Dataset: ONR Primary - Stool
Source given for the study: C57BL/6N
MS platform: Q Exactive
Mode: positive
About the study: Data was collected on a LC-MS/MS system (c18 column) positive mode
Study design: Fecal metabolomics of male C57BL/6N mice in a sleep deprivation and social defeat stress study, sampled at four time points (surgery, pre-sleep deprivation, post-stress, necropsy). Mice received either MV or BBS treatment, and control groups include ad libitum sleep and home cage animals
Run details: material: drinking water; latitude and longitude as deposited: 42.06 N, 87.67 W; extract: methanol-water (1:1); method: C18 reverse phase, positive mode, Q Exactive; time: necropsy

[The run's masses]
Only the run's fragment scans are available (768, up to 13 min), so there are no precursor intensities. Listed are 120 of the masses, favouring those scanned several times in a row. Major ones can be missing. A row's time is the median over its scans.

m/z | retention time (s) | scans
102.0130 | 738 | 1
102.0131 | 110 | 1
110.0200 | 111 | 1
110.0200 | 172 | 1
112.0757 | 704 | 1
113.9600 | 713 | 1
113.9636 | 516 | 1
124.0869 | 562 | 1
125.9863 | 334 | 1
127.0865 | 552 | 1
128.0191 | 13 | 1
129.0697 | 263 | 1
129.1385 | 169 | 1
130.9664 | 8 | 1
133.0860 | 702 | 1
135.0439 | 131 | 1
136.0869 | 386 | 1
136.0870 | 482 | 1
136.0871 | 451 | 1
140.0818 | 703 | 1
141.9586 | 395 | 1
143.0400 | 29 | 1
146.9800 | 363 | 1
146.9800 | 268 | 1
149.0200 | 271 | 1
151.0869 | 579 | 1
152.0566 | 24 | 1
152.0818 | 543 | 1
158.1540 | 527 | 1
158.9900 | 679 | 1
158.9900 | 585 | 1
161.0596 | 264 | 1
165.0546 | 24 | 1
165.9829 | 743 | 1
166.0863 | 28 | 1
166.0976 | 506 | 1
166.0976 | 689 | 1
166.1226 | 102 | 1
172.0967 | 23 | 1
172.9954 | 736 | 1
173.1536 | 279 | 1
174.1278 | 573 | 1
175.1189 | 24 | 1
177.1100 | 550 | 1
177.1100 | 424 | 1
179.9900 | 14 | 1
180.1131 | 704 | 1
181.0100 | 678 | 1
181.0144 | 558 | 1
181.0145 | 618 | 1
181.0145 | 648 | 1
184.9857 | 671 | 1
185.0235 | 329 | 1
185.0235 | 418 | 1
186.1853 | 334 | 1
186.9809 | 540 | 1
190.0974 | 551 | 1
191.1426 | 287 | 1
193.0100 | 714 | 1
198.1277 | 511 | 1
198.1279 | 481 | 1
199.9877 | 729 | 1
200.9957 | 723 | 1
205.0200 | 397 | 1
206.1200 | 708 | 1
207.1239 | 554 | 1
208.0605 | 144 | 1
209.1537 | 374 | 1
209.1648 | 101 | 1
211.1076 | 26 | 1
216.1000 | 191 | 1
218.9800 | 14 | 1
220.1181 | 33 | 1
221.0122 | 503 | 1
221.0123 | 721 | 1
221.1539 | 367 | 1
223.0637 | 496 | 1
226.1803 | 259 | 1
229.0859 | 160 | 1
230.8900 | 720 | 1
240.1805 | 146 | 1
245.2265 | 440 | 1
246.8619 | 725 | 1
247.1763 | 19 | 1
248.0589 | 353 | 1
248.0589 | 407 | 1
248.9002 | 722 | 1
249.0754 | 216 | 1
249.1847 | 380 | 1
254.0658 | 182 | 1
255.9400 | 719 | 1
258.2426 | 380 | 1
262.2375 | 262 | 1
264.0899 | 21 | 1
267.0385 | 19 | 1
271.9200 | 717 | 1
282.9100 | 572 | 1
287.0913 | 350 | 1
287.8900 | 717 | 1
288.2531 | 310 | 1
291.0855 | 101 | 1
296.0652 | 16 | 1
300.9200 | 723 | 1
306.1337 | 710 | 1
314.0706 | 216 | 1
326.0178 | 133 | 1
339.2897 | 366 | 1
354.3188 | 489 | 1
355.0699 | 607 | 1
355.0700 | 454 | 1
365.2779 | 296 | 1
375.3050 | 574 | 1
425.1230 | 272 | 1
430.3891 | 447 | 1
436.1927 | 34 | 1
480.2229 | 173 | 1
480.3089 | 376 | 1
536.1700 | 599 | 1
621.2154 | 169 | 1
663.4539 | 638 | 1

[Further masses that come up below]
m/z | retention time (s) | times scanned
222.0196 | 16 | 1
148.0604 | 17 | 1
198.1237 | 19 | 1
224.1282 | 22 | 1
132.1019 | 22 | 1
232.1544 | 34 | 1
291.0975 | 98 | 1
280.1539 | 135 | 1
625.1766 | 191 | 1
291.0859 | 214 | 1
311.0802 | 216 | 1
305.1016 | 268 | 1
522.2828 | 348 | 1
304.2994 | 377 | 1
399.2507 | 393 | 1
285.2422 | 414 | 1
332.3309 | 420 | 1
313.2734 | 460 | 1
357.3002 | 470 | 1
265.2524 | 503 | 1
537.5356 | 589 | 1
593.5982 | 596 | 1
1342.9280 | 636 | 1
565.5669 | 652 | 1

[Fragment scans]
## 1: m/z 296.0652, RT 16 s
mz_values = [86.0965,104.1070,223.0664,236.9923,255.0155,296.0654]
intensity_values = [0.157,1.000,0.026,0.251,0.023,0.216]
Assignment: Best structure, with high confidence: Glycero-3-phosphocholine, C[N+](C)(C)CCOP(=O)([O-])OCC(O)CO (C8H20NO6P, [M+K]+). Confidence 0.95. Likely class: Glycerophospholipids.
Ranked candidates for C8H20NO6P [M+K]+: Glycero-3-phosphocholine, C[N+](C)(C)CCOP(=O)([O-])OCC(O)CO 95% | something else 5%
Peak assignments: 296.0654 C8H20KNO6P+ (precursor) | 236.9923 C5H11KO6P+ from *CCOP(=O)([O-])OCC(O)CO | 104.1070 C5H14NO+ choline | 86.0965 C5H12N+

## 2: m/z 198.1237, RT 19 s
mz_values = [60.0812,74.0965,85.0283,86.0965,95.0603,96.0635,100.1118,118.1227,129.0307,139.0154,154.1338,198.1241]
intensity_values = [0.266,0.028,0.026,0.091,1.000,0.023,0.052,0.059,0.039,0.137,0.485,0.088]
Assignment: Tentatively Hercynine, C[N+](C)(C)C(Cc1cnc[nH]1)C(=O)[O-] (C9H15N3O2, [M+H]+). Confidence 0.69. Likely class: Carboxylic acids and derivatives.
Ranked candidates for C9H15N3O2 [M+H]+: Hercynine, C[N+](C)(C)C(Cc1cnc[nH]1)C(=O)[O-] 69% | something else 31%
Peak assignments: 198.1241 C9H16N3O2+ (precursor) | 154.1338 C8H16N3+ loss of CO2 | 100.1118 C6H14N+ loss of C3H2N2O2 | 95.0603 C5H7N2+ | 86.0965 C5H12N+ | 60.0812 C3H10N+

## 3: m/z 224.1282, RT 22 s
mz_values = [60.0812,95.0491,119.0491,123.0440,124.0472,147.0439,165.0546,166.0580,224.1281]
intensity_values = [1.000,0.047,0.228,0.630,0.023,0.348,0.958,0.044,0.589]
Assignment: [M]+ of C12H18NO3, probably tyrosine betaine, C[N+](C)(C)C(Cc1ccc(O)cc1)C(=O)O. Confidence 0.75.
Ranked candidates for C12H18NO3 [M]+: tyrosine betaine, C[N+](C)(C)C(Cc1ccc(O)cc1)C(=O)O 75% | something else 25%
Peak assignments: 224.1281 C12H18NO3+ (precursor) | 165.0546 C9H9O3+ from *C(Cc1ccc(O)cc1)C(=O)O | 147.0439 C9H7O2+ | 123.0440 C7H7O2+ | 119.0491 C8H7O+ | 95.0491 C6H7O+ from *c1ccc(O)cc1 | 60.0812 C3H10N+ protonated trimethylamine

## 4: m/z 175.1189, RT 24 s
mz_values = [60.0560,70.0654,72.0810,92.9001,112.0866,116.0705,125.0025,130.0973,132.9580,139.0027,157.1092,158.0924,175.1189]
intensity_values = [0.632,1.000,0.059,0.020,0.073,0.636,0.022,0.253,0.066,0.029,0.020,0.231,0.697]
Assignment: Neutral formula C6H14N4O2 ([M+H]+); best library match Arginine, SMILES N=C(N)NCCCC(N)C(=O)O.
Peak assignments: 175.1189 C6H15N4O2+ (precursor) | 158.0924 C6H12N3O2+ loss of NH3 | 157.1092 C6H13N4O+ loss of H2O | 130.0973 C5H12N3O+ loss of CH3NO | 116.0705 C5H10NO2+ from *CCCC(N)C(=O)O | 112.0866 C5H10N3+ loss of CH5NO2 | 72.0810 C4H10N+ | 70.0654 C4H8N+

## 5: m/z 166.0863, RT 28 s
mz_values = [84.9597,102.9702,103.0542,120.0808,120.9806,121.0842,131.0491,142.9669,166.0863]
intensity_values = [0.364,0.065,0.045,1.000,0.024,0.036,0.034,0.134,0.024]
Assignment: [M+H]+ of C9H11NO2, probably Phenylalanine, NC(Cc1ccccc1)C(=O)O. A better scan would help confirm this. Confidence 0.81.
Ranked candidates for C9H11NO2 [M+H]+: Phenylalanine, NC(Cc1ccccc1)C(=O)O 81% | something else 19%
Peak assignments: 166.0863 C9H12NO2+ (precursor) | 120.0808 C8H10N+ phenylalanine immonium | 103.0542 C8H7+ loss of CH5NO2

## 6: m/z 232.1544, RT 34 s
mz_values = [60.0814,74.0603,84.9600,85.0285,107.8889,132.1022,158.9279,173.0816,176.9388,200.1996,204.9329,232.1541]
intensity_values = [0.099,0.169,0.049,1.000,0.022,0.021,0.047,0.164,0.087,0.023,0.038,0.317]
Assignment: Lipid: CAR 4:0 (C11H21NO4, [M+H]+).
Peak assignments: 232.1541 C11H22NO4+ (precursor) | 173.0816 C8H13O4+ loss of C3H9N | 85.0285 C4H5O2+ | 74.0603 C3H8NO+ | 60.0814 C3H10N+

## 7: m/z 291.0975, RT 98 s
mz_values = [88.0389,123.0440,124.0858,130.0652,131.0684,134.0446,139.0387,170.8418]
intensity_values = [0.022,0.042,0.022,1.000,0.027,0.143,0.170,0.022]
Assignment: [M+H]+ of C14H14N2O5, probably Indole-3-acetyl-L-aspartic acid, O=C(O)CC(NC(=O)Cc1c[nH]c2ccccc12)C(=O)O. Confidence 0.79. Likely class: Carboxylic acids and derivatives.
Ranked candidates for C14H14N2O5 [M+H]+: Indole-3-acetyl-L-aspartic acid, O=C(O)CC(NC(=O)Cc1c[nH]c2ccccc12)C(=O)O 79% | 3-amino-4-[2-(1H-indol-2-yl)acetyl]oxy-4-oxobutanoic acid, NC(CC(=O)O)C(=O)OC(=O)Cc1cc2ccccc2[nH]1 3% | something else 18%
Peak assignments: 139.0387 C7H7O3+ | 134.0446 C4H8NO4+ from *NC(CC(=O)O)C(=O)O | 130.0652 C9H8N+ indolylmethyl (quinolinium) | 123.0440 C7H7O2+

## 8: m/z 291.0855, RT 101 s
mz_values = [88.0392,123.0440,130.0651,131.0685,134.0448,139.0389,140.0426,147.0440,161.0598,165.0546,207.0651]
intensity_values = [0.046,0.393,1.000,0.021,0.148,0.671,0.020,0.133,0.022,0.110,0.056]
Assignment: Tentatively epicatechin, Oc1cc(O)c2c(c1)OC(c1ccc(O)c(O)c1)C(O)C2 (C15H14O6, [M+H]+). Confidence 0.62. Likely class: Flavonoids.
Ranked candidates for C15H14O6 [M+H]+: epicatechin, Oc1cc(O)c2c(c1)OC(c1ccc(O)c(O)c1)C(O)C2 62% | something else 38%
Peak assignments: 207.0651 C11H11O4+ loss of C4H4O2 | 165.0546 C9H9O3+ | 147.0440 C9H7O2+ | 139.0389 C7H7O3+ | 123.0440 C7H7O2+

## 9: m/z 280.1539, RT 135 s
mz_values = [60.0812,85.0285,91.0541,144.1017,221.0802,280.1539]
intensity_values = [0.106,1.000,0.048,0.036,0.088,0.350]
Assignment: Level 2: Phenylacetyl-carnitine | C15H22NO4 | [M]+ | C[N+](C)(C)CC(CC(=O)O)OC(=O)Cc1ccccc1 Stereochemistry is not determined.
Peak assignments: 280.1539 C15H22NO4+ (precursor) | 221.0802 C12H13O4+ from *CC(CC(=O)O)OC(=O)Cc1ccccc1 | 144.1017 C7H14NO2+ | 91.0541 C7H7+ benzyl/tropylium | 85.0285 C4H5O2+ acylcarnitine marker | 60.0812 C3H10N+ protonated trimethylamine

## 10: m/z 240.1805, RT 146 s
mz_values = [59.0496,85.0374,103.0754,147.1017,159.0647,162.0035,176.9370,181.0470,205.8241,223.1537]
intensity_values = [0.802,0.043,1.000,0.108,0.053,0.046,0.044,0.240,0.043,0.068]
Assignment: Best structure, with high confidence: Tetraglyme, COCCOCCOCCOCCOC (C10H22O5, [M+NH4]+). Confidence 0.96. Likely class: Organooxygen compounds.
Ranked candidates for C10H22O5 [M+NH4]+: Tetraglyme, COCCOCCOCCOCCOC 96% | something else 4%
Peak assignments: 223.1537 C10H23O5+ loss of NH3 | 147.1017 C7H15O3+ from *CCOCCOCCOC | 103.0754 C5H11O2+ from *CCOCCOC | 59.0496 C3H7O+

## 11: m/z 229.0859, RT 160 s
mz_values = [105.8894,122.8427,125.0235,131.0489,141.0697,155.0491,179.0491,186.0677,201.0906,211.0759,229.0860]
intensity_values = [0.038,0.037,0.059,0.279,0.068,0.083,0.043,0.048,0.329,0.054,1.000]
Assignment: Formula C14H12O3, ion [M+H]+. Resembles Desmethoxyyangonin (COc1cc(C=Cc2ccccc2)oc(=O)c1) but not peak for peak; possibly an isomer.
Peak assignments: 229.0860 C14H13O3+ (precursor) | 211.0759 C14H11O2+ loss of H2O | 201.0906 C13H13O2+ loss of CO | 186.0677 C12H10O2+• | 179.0491 C13H7O+ | 155.0491 C11H7O+ loss of C3H6O2 | 141.0697 C11H9+ loss of C3H4O3 | 131.0489 C9H7O+ loss of C5H6O2

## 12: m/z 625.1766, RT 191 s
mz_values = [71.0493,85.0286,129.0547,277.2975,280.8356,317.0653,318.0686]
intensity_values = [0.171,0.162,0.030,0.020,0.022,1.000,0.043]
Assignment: C28H32O16, seen as [M+H]+. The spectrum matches isorhamnetin-3-O-rutinoside, COc1cc(-c2oc3cc(O)cc(O)c3c(=O)c2OC2OC(COC3OC(C)C(O)C(O)C3O)C(O)C(O)C2O)ccc1O (MSI level 2). The spectrum does not separate it from Isorhamnetin 3-O-neohesperidoside (COc1cc(-c2oc3cc(O)cc(O)c3c(=O)c2OC2OC(CO)C(O)C(O)C2OC2OC(C)C(O)C(O)C2O)ccc1O).
Peak assignments: 317.0653 C16H13O7+ | 129.0547 C6H9O3+ | 85.0286 C4H5O2+ | 71.0493 C4H7O+

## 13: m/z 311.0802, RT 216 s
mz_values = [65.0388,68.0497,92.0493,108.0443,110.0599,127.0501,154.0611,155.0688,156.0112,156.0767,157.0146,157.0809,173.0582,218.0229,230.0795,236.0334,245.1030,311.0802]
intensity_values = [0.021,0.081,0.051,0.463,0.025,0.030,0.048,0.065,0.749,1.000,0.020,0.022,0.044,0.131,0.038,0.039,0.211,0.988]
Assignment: Sulfadimethoxine, C12H14N4O4S, [M+H]+, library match (level 2). SMILES c1cc(N)ccc1S(=O)(=O)Nc1cc(OC)nc(OC)n1 Alternative with the same formula: Sulfadoxine (COc1ncnc(NS(=O)(=O)c2ccc(N)cc2)c1OC).
Peak assignments: 311.0802 C12H15N4O4S+ (precursor) | 245.1030 C12H13N4O2+ loss of H2O2S | 218.0229 C6H8N3O4S+ loss of C6H7N | 156.0767 C6H10N3O2+ | 156.0112 C6H6NO2S+ | 154.0611 C6H8N3O2+ | 127.0501 C5H7N2O2+ | 110.0599 C6H8NO+ | 108.0443 C6H6NO+ | 92.0493 C6H6N+ | 65.0388 C5H5+

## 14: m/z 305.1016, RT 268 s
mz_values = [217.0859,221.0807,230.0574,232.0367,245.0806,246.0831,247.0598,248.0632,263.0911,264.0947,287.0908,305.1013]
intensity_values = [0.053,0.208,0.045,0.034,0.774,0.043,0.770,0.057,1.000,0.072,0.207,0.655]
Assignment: Tentatively COc1cc(OC)c2c(O)c3c(cc2c1)OC(C)(O)CC3=O (C16H16O6, [M+H]+). Confidence 0.51.
Ranked candidates for C16H16O6 [M+H]+: COc1cc(OC)c2c(O)c3c(cc2c1)OC(C)(O)CC3=O 51% | something else 49%
Peak assignments: 305.1013 C16H17O6+ (precursor) | 287.0908 C16H15O5+ loss of H2O | 263.0911 C14H15O5+ loss of C2H2O | 247.0598 C13H11O5+ loss of C3H6O | 245.0806 C14H13O4+ loss of C2H4O2 | 221.0807 C12H13O4+ loss of C4H4O2 | 217.0859 C13H13O3+ loss of C3H4O3

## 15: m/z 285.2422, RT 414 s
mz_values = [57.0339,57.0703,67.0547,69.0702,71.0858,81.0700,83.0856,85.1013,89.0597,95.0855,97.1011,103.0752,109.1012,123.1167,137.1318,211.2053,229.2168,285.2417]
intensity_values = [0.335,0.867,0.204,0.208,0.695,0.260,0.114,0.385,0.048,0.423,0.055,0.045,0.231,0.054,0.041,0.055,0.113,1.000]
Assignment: C17H34O4, seen as [M+H-H2O]+: MG 14:0. The spectrum gives chain length, not branching or attachment site.
Peak assignments: 285.2417 C17H33O3+ (precursor) | 229.2168 C14H29O2+ loss of C3H4O | 211.2053 C14H27O+ loss of C3H6O2 | 137.1318 C10H17+ | 123.1167 C9H15+ | 109.1012 C8H13+ | 103.0752 C5H11O2+ | 97.1011 C7H13+ | 95.0855 C7H11+ | 85.1013 C6H13+ | 83.0856 C6H11+ | 81.0700 C6H9+ | 71.0858 C5H11+ | 69.0702 C5H9+ | 67.0547 C5H7+ | 57.0703 C4H9+ | 57.0339 C3H5O+

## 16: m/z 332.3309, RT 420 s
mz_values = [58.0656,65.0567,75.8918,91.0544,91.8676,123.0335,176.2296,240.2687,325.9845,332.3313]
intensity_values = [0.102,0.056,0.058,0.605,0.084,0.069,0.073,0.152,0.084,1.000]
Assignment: Tentatively Benzyl-dimethyl-tetradecylammonium, CCCCCCCCCCCCCC[N+](C)(C)Cc1ccccc1 or a related isomer (C23H42N, [M]+). Confidence 0.62. Likely class: Benzene and substituted derivatives. A better scan would help confirm this.
Peak assignments: 332.3313 C23H42N+ (precursor) | 240.2687 C16H34N+ loss of C7H8 | 91.0544 C7H7+ | 58.0656 C3H8N+

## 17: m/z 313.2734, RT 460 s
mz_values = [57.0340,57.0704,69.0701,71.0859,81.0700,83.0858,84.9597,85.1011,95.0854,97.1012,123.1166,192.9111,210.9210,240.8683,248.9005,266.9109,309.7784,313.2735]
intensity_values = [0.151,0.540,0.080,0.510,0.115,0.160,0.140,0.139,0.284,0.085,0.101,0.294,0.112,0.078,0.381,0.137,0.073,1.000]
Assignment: Probably MG 16:0, C19H38O4, as [M+H-H2O]+. Confidence 0.84.
Peak assignments: 313.2735 C19H37O3+ (precursor) | 123.1166 C9H15+ | 97.1012 C7H13+ | 95.0854 C7H11+ | 85.1011 C6H13+ | 83.0858 C6H11+ | 81.0700 C6H9+ | 71.0859 C5H11+ | 69.0701 C5H9+ | 57.0704 C4H9+ | 57.0340 C3H5O+

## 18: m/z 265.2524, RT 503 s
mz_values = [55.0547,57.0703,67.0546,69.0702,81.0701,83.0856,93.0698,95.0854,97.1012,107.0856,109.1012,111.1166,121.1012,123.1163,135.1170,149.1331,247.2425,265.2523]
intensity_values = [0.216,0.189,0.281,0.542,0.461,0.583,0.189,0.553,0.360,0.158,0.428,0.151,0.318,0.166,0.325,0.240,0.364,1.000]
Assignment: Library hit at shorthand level: FA 18:1 | C18H34O2 | [M+H-H2O]+. The chain is known only by its carbons and double bonds.
Peak assignments: 265.2523 C18H33O+ (precursor) | 247.2425 C18H31+ loss of H2O | 149.1331 C11H17+ | 135.1170 C10H15+ | 123.1163 C9H15+ | 121.1012 C9H13+ | 111.1166 C8H15+ | 109.1012 C8H13+ | 107.0856 C8H11+ | 97.1012 C7H13+ | 95.0854 C7H11+ | 93.0698 C7H9+ | 83.0856 C6H11+ | 81.0701 C6H9+ | 69.0702 C5H9+ | 67.0546 C5H7+ | 57.0703 C4H9+ | 55.0547 C4H7+

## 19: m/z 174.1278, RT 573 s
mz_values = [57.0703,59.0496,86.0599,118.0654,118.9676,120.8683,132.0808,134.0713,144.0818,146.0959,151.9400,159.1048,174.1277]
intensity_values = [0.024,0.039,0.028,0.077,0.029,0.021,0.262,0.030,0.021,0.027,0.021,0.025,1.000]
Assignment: [M+H]+ of C12H15N, probably 2,2,4-Trimethyl-1,2-dihydroquinoline, CC1=CC(C)(C)Nc2ccccc21. Confidence 0.82. Likely class: Quinolines and derivatives.
Ranked candidates for C12H15N [M+H]+: 2,2,4-Trimethyl-1,2-dihydroquinoline, CC1=CC(C)(C)Nc2ccccc21 82% | something else 18%
Peak assignments: 174.1277 C12H16N+ (precursor) | 146.0959 C10H12N+ loss of C2H4 | 132.0808 C9H10N+ loss of C3H6 | 118.0654 C8H8N+ loss of C4H8 | 57.0703 C4H9+

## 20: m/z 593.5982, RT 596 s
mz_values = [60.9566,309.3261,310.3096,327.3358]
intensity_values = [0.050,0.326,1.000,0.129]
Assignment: Likely CCCCCCCCCCCCCCCCCC(=O)NCCNC(=O)CCCCCCCCCCCCCCCCC or a close isomer (C38H76N2O2, [M+H]+). Confidence 0.75. Likely class: Fatty Acyls.
Peak assignments: 327.3358 C20H43N2O+ | 310.3096 C20H40NO+ | 309.3261 C20H41N2+

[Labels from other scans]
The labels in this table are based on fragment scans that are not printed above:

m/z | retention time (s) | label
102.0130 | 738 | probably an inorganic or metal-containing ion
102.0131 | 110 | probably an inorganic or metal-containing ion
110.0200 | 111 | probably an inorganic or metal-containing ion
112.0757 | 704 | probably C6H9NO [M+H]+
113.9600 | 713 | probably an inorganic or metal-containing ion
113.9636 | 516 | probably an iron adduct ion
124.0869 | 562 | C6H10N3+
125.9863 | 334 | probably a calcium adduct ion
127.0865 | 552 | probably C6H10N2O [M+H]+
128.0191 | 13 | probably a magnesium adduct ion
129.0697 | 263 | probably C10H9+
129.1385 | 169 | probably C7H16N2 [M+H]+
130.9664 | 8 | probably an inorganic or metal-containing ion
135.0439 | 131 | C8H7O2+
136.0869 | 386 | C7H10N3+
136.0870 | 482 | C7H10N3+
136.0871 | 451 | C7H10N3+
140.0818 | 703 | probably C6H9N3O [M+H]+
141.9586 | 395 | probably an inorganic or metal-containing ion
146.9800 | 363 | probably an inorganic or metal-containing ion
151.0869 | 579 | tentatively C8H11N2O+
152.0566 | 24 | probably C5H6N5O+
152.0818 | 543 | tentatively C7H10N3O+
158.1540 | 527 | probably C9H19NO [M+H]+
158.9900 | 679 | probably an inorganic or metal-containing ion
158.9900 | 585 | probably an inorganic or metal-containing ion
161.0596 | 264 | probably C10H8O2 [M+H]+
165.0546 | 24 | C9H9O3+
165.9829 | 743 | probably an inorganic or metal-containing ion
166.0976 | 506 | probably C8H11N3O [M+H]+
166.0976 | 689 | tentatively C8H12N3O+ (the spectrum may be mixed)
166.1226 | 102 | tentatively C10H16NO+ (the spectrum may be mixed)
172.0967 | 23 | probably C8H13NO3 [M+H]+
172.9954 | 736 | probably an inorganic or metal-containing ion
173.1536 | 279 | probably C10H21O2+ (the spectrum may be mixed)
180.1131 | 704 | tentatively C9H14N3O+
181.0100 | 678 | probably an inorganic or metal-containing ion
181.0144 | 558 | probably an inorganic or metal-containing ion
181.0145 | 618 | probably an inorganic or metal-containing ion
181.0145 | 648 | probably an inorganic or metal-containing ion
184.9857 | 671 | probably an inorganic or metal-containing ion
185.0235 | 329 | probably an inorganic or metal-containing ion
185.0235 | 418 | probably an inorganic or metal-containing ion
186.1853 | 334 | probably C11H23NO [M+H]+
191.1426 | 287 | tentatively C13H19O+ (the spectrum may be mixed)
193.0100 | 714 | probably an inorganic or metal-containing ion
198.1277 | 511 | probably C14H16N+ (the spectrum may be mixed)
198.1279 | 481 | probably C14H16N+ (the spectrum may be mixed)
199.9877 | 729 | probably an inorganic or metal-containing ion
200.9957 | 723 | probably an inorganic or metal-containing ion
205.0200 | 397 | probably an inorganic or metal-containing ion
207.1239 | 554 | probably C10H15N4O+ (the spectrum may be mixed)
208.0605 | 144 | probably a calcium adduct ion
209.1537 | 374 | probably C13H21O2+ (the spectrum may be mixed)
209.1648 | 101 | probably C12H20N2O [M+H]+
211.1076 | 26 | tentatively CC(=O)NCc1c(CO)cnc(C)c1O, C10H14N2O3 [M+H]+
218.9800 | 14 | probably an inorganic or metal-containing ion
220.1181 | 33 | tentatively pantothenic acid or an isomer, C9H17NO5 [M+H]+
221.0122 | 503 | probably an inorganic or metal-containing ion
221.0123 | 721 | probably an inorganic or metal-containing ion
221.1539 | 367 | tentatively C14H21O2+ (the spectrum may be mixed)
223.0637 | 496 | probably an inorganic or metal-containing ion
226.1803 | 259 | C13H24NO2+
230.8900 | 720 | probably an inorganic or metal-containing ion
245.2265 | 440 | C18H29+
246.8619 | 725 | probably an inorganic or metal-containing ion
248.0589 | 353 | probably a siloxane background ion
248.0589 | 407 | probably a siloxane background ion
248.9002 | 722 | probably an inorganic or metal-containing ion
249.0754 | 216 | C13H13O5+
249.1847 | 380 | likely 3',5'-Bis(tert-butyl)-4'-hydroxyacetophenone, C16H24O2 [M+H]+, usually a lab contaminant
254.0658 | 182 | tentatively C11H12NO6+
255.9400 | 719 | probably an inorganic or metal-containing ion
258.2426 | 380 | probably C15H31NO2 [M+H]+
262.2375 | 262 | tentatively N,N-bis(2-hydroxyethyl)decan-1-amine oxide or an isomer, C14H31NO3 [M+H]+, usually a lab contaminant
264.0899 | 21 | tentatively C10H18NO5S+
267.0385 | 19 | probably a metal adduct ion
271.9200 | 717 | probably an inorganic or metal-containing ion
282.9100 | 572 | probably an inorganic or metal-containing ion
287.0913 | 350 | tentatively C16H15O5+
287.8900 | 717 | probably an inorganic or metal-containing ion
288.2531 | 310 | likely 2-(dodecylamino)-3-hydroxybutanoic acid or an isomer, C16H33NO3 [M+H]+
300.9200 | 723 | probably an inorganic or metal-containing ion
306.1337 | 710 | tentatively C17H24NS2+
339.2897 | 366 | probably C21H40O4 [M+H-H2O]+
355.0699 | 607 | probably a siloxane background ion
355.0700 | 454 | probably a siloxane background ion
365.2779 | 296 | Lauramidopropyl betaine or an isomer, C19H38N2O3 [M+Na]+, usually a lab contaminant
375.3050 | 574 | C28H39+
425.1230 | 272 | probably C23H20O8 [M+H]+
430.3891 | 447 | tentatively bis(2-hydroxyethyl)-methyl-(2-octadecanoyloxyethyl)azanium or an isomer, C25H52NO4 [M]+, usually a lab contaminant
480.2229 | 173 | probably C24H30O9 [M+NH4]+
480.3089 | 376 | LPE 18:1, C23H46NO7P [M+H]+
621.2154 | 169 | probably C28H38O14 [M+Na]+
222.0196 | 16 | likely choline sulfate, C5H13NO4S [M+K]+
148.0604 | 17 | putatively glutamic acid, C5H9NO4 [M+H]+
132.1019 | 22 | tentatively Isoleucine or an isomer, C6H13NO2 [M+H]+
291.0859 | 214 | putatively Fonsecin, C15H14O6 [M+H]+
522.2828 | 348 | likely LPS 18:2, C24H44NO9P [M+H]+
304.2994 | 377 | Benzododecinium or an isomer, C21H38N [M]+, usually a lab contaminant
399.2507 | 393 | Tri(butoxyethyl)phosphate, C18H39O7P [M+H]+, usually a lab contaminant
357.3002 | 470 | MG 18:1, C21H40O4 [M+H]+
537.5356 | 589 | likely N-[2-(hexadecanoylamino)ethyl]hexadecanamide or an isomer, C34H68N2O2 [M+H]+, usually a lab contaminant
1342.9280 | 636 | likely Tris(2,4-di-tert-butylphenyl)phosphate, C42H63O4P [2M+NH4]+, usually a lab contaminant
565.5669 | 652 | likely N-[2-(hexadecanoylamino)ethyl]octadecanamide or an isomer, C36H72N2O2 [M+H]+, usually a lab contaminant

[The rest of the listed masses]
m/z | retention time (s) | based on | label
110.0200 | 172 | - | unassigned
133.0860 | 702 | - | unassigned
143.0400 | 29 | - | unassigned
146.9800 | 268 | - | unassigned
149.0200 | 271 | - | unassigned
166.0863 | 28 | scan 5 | likely Phenylalanine, C9H11NO2 [M+H]+
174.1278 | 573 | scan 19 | likely 2,2,4-Trimethyl-1,2-dihydroquinoline, C12H15N [M+H]+, usually a lab contaminant
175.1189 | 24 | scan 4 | putatively Arginine, C6H14N4O2 [M+H]+
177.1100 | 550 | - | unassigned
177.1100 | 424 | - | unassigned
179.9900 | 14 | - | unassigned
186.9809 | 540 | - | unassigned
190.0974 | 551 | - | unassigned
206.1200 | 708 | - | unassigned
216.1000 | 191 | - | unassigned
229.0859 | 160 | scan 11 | tentatively Desmethoxyyangonin or an isomer, C14H12O3 [M+H]+
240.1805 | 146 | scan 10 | Tetraglyme, C10H22O5 [M+NH4]+, usually a lab contaminant
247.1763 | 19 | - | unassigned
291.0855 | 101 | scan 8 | tentatively epicatechin, C15H14O6 [M+H]+
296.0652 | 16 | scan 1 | Glycero-3-phosphocholine, C8H20NO6P [M+K]+
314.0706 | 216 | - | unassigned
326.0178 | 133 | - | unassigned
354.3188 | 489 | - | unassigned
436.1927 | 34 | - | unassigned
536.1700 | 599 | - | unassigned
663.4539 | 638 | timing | probably [M+H]+ of the molecule that gives 1342.9280 (likely Tris(2,4-di-tert-butylphenyl)phosphate), usually a lab contaminant
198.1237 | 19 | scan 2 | tentatively Hercynine, C9H15N3O2 [M+H]+
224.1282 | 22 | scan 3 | likely tyrosine betaine, C12H18NO3 [M]+
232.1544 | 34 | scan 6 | CAR 4:0, C11H21NO4 [M+H]+
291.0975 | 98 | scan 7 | likely Indole-3-acetyl-L-aspartic acid, C14H14N2O5 [M+H]+
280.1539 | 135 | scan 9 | putatively Phenylacetyl-carnitine, C15H22NO4 [M]+
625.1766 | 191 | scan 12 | putatively isorhamnetin-3-O-rutinoside or an isomer, C28H32O16 [M+H]+
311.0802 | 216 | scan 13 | putatively Sulfadimethoxine or an isomer, C12H14N4O4S [M+H]+, often an added standard
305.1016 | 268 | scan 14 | tentatively COc1cc(OC)c2c(O)c3c(cc2c1)OC(C)(O)CC3=O, C16H16O6 [M+H]+
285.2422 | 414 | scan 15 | putatively MG 14:0, C17H34O4 [M+H-H2O]+
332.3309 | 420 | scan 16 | tentatively Benzyl-dimethyl-tetradecylammonium or an isomer, C23H42N [M]+, usually a lab contaminant
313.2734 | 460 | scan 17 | likely MG 16:0, C19H38O4 [M+H-H2O]+
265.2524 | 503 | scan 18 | putatively FA 18:1, C18H34O2 [M+H-H2O]+
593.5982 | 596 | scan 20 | likely CCCCCCCCCCCCCCCCCC(=O)NCCNC(=O)CCCCCCCCCCCCCCCCC or an isomer, C38H76N2O2 [M+H]+, usually a lab contaminant

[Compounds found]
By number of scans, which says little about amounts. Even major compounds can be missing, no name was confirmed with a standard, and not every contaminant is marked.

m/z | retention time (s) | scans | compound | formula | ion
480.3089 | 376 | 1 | LPE 18:1 | C23H46NO7P | [M+H]+
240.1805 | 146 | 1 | Tetraglyme, usually a lab contaminant | C10H22O5 | [M+NH4]+
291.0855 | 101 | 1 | tentatively epicatechin | C15H14O6 | [M+H]+
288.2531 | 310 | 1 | likely 2-(dodecylamino)-3-hydroxybutanoic acid or an isomer | C16H33NO3 | [M+H]+
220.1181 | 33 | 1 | tentatively pantothenic acid or an isomer | C9H17NO5 | [M+H]+
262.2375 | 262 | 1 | tentatively N,N-bis(2-hydroxyethyl)decan-1-amine oxide or an isomer, usually a lab contaminant | C14H31NO3 | [M+H]+
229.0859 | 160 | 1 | tentatively Desmethoxyyangonin or an isomer | C14H12O3 | [M+H]+
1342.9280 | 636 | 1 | likely Tris(2,4-di-tert-butylphenyl)phosphate, usually a lab contaminant | C42H63O4P | [2M+NH4]+
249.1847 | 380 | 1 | likely 3',5'-Bis(tert-butyl)-4'-hydroxyacetophenone, usually a lab contaminant | C16H24O2 | [M+H]+
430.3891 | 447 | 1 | tentatively bis(2-hydroxyethyl)-methyl-(2-octadecanoyloxyethyl)azanium or an isomer, usually a lab contaminant | C25H52NO4 | [M]+
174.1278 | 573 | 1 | likely 2,2,4-Trimethyl-1,2-dihydroquinoline, usually a lab contaminant | C12H15N | [M+H]+
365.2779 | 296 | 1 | Lauramidopropyl betaine or an isomer, usually a lab contaminant | C19H38N2O3 | [M+Na]+
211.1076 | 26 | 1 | tentatively CC(=O)NCc1c(CO)cnc(C)c1O | C10H14N2O3 | [M+H]+
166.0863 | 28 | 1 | likely Phenylalanine | C9H11NO2 | [M+H]+
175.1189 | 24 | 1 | putatively Arginine | C6H14N4O2 | [M+H]+
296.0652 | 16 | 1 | Glycero-3-phosphocholine | C8H20NO6P | [M+K]+
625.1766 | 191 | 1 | putatively isorhamnetin-3-O-rutinoside or an isomer | C28H32O16 | [M+H]+
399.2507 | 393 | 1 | Tri(butoxyethyl)phosphate, usually a lab contaminant | C18H39O7P | [M+H]+
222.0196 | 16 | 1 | likely choline sulfate | C5H13NO4S | [M+K]+
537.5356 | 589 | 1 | likely N-[2-(hexadecanoylamino)ethyl]hexadecanamide or an isomer, usually a lab contaminant | C34H68N2O2 | [M+H]+
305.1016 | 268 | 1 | tentatively COc1cc(OC)c2c(O)c3c(cc2c1)OC(C)(O)CC3=O | C16H16O6 | [M+H]+
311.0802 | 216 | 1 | putatively Sulfadimethoxine or an isomer, often an added standard | C12H14N4O4S | [M+H]+
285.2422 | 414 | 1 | putatively MG 14:0 | C17H34O4 | [M+H-H2O]+
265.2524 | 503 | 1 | putatively FA 18:1 | C18H34O2 | [M+H-H2O]+
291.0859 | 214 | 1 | putatively Fonsecin | C15H14O6 | [M+H]+
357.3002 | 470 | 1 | MG 18:1 | C21H40O4 | [M+H]+
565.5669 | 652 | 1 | likely N-[2-(hexadecanoylamino)ethyl]octadecanamide or an isomer, usually a lab contaminant | C36H72N2O2 | [M+H]+
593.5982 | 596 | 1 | likely CCCCCCCCCCCCCCCCCC(=O)NCCNC(=O)CCCCCCCCCCCCCCCCC or an isomer, usually a lab contaminant | C38H76N2O2 | [M+H]+
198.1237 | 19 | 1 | tentatively Hercynine | C9H15N3O2 | [M+H]+
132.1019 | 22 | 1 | tentatively Isoleucine or an isomer | C6H13NO2 | [M+H]+
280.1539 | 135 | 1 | putatively Phenylacetyl-carnitine | C15H22NO4 | [M]+
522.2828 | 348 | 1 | likely LPS 18:2 | C24H44NO9P | [M+H]+
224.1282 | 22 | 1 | likely tyrosine betaine | C12H18NO3 | [M]+
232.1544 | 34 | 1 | CAR 4:0 | C11H21NO4 | [M+H]+
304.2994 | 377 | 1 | Benzododecinium or an isomer, usually a lab contaminant | C21H38N | [M]+
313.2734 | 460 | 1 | likely MG 16:0 | C19H38O4 | [M+H-H2O]+
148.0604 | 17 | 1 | putatively glutamic acid | C5H9NO4 | [M+H]+
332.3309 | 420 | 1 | tentatively Benzyl-dimethyl-tetradecylammonium or an isomer, usually a lab contaminant | C23H42N | [M]+
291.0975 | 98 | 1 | likely Indole-3-acetyl-L-aspartic acid | C14H14N2O5 | [M+H]+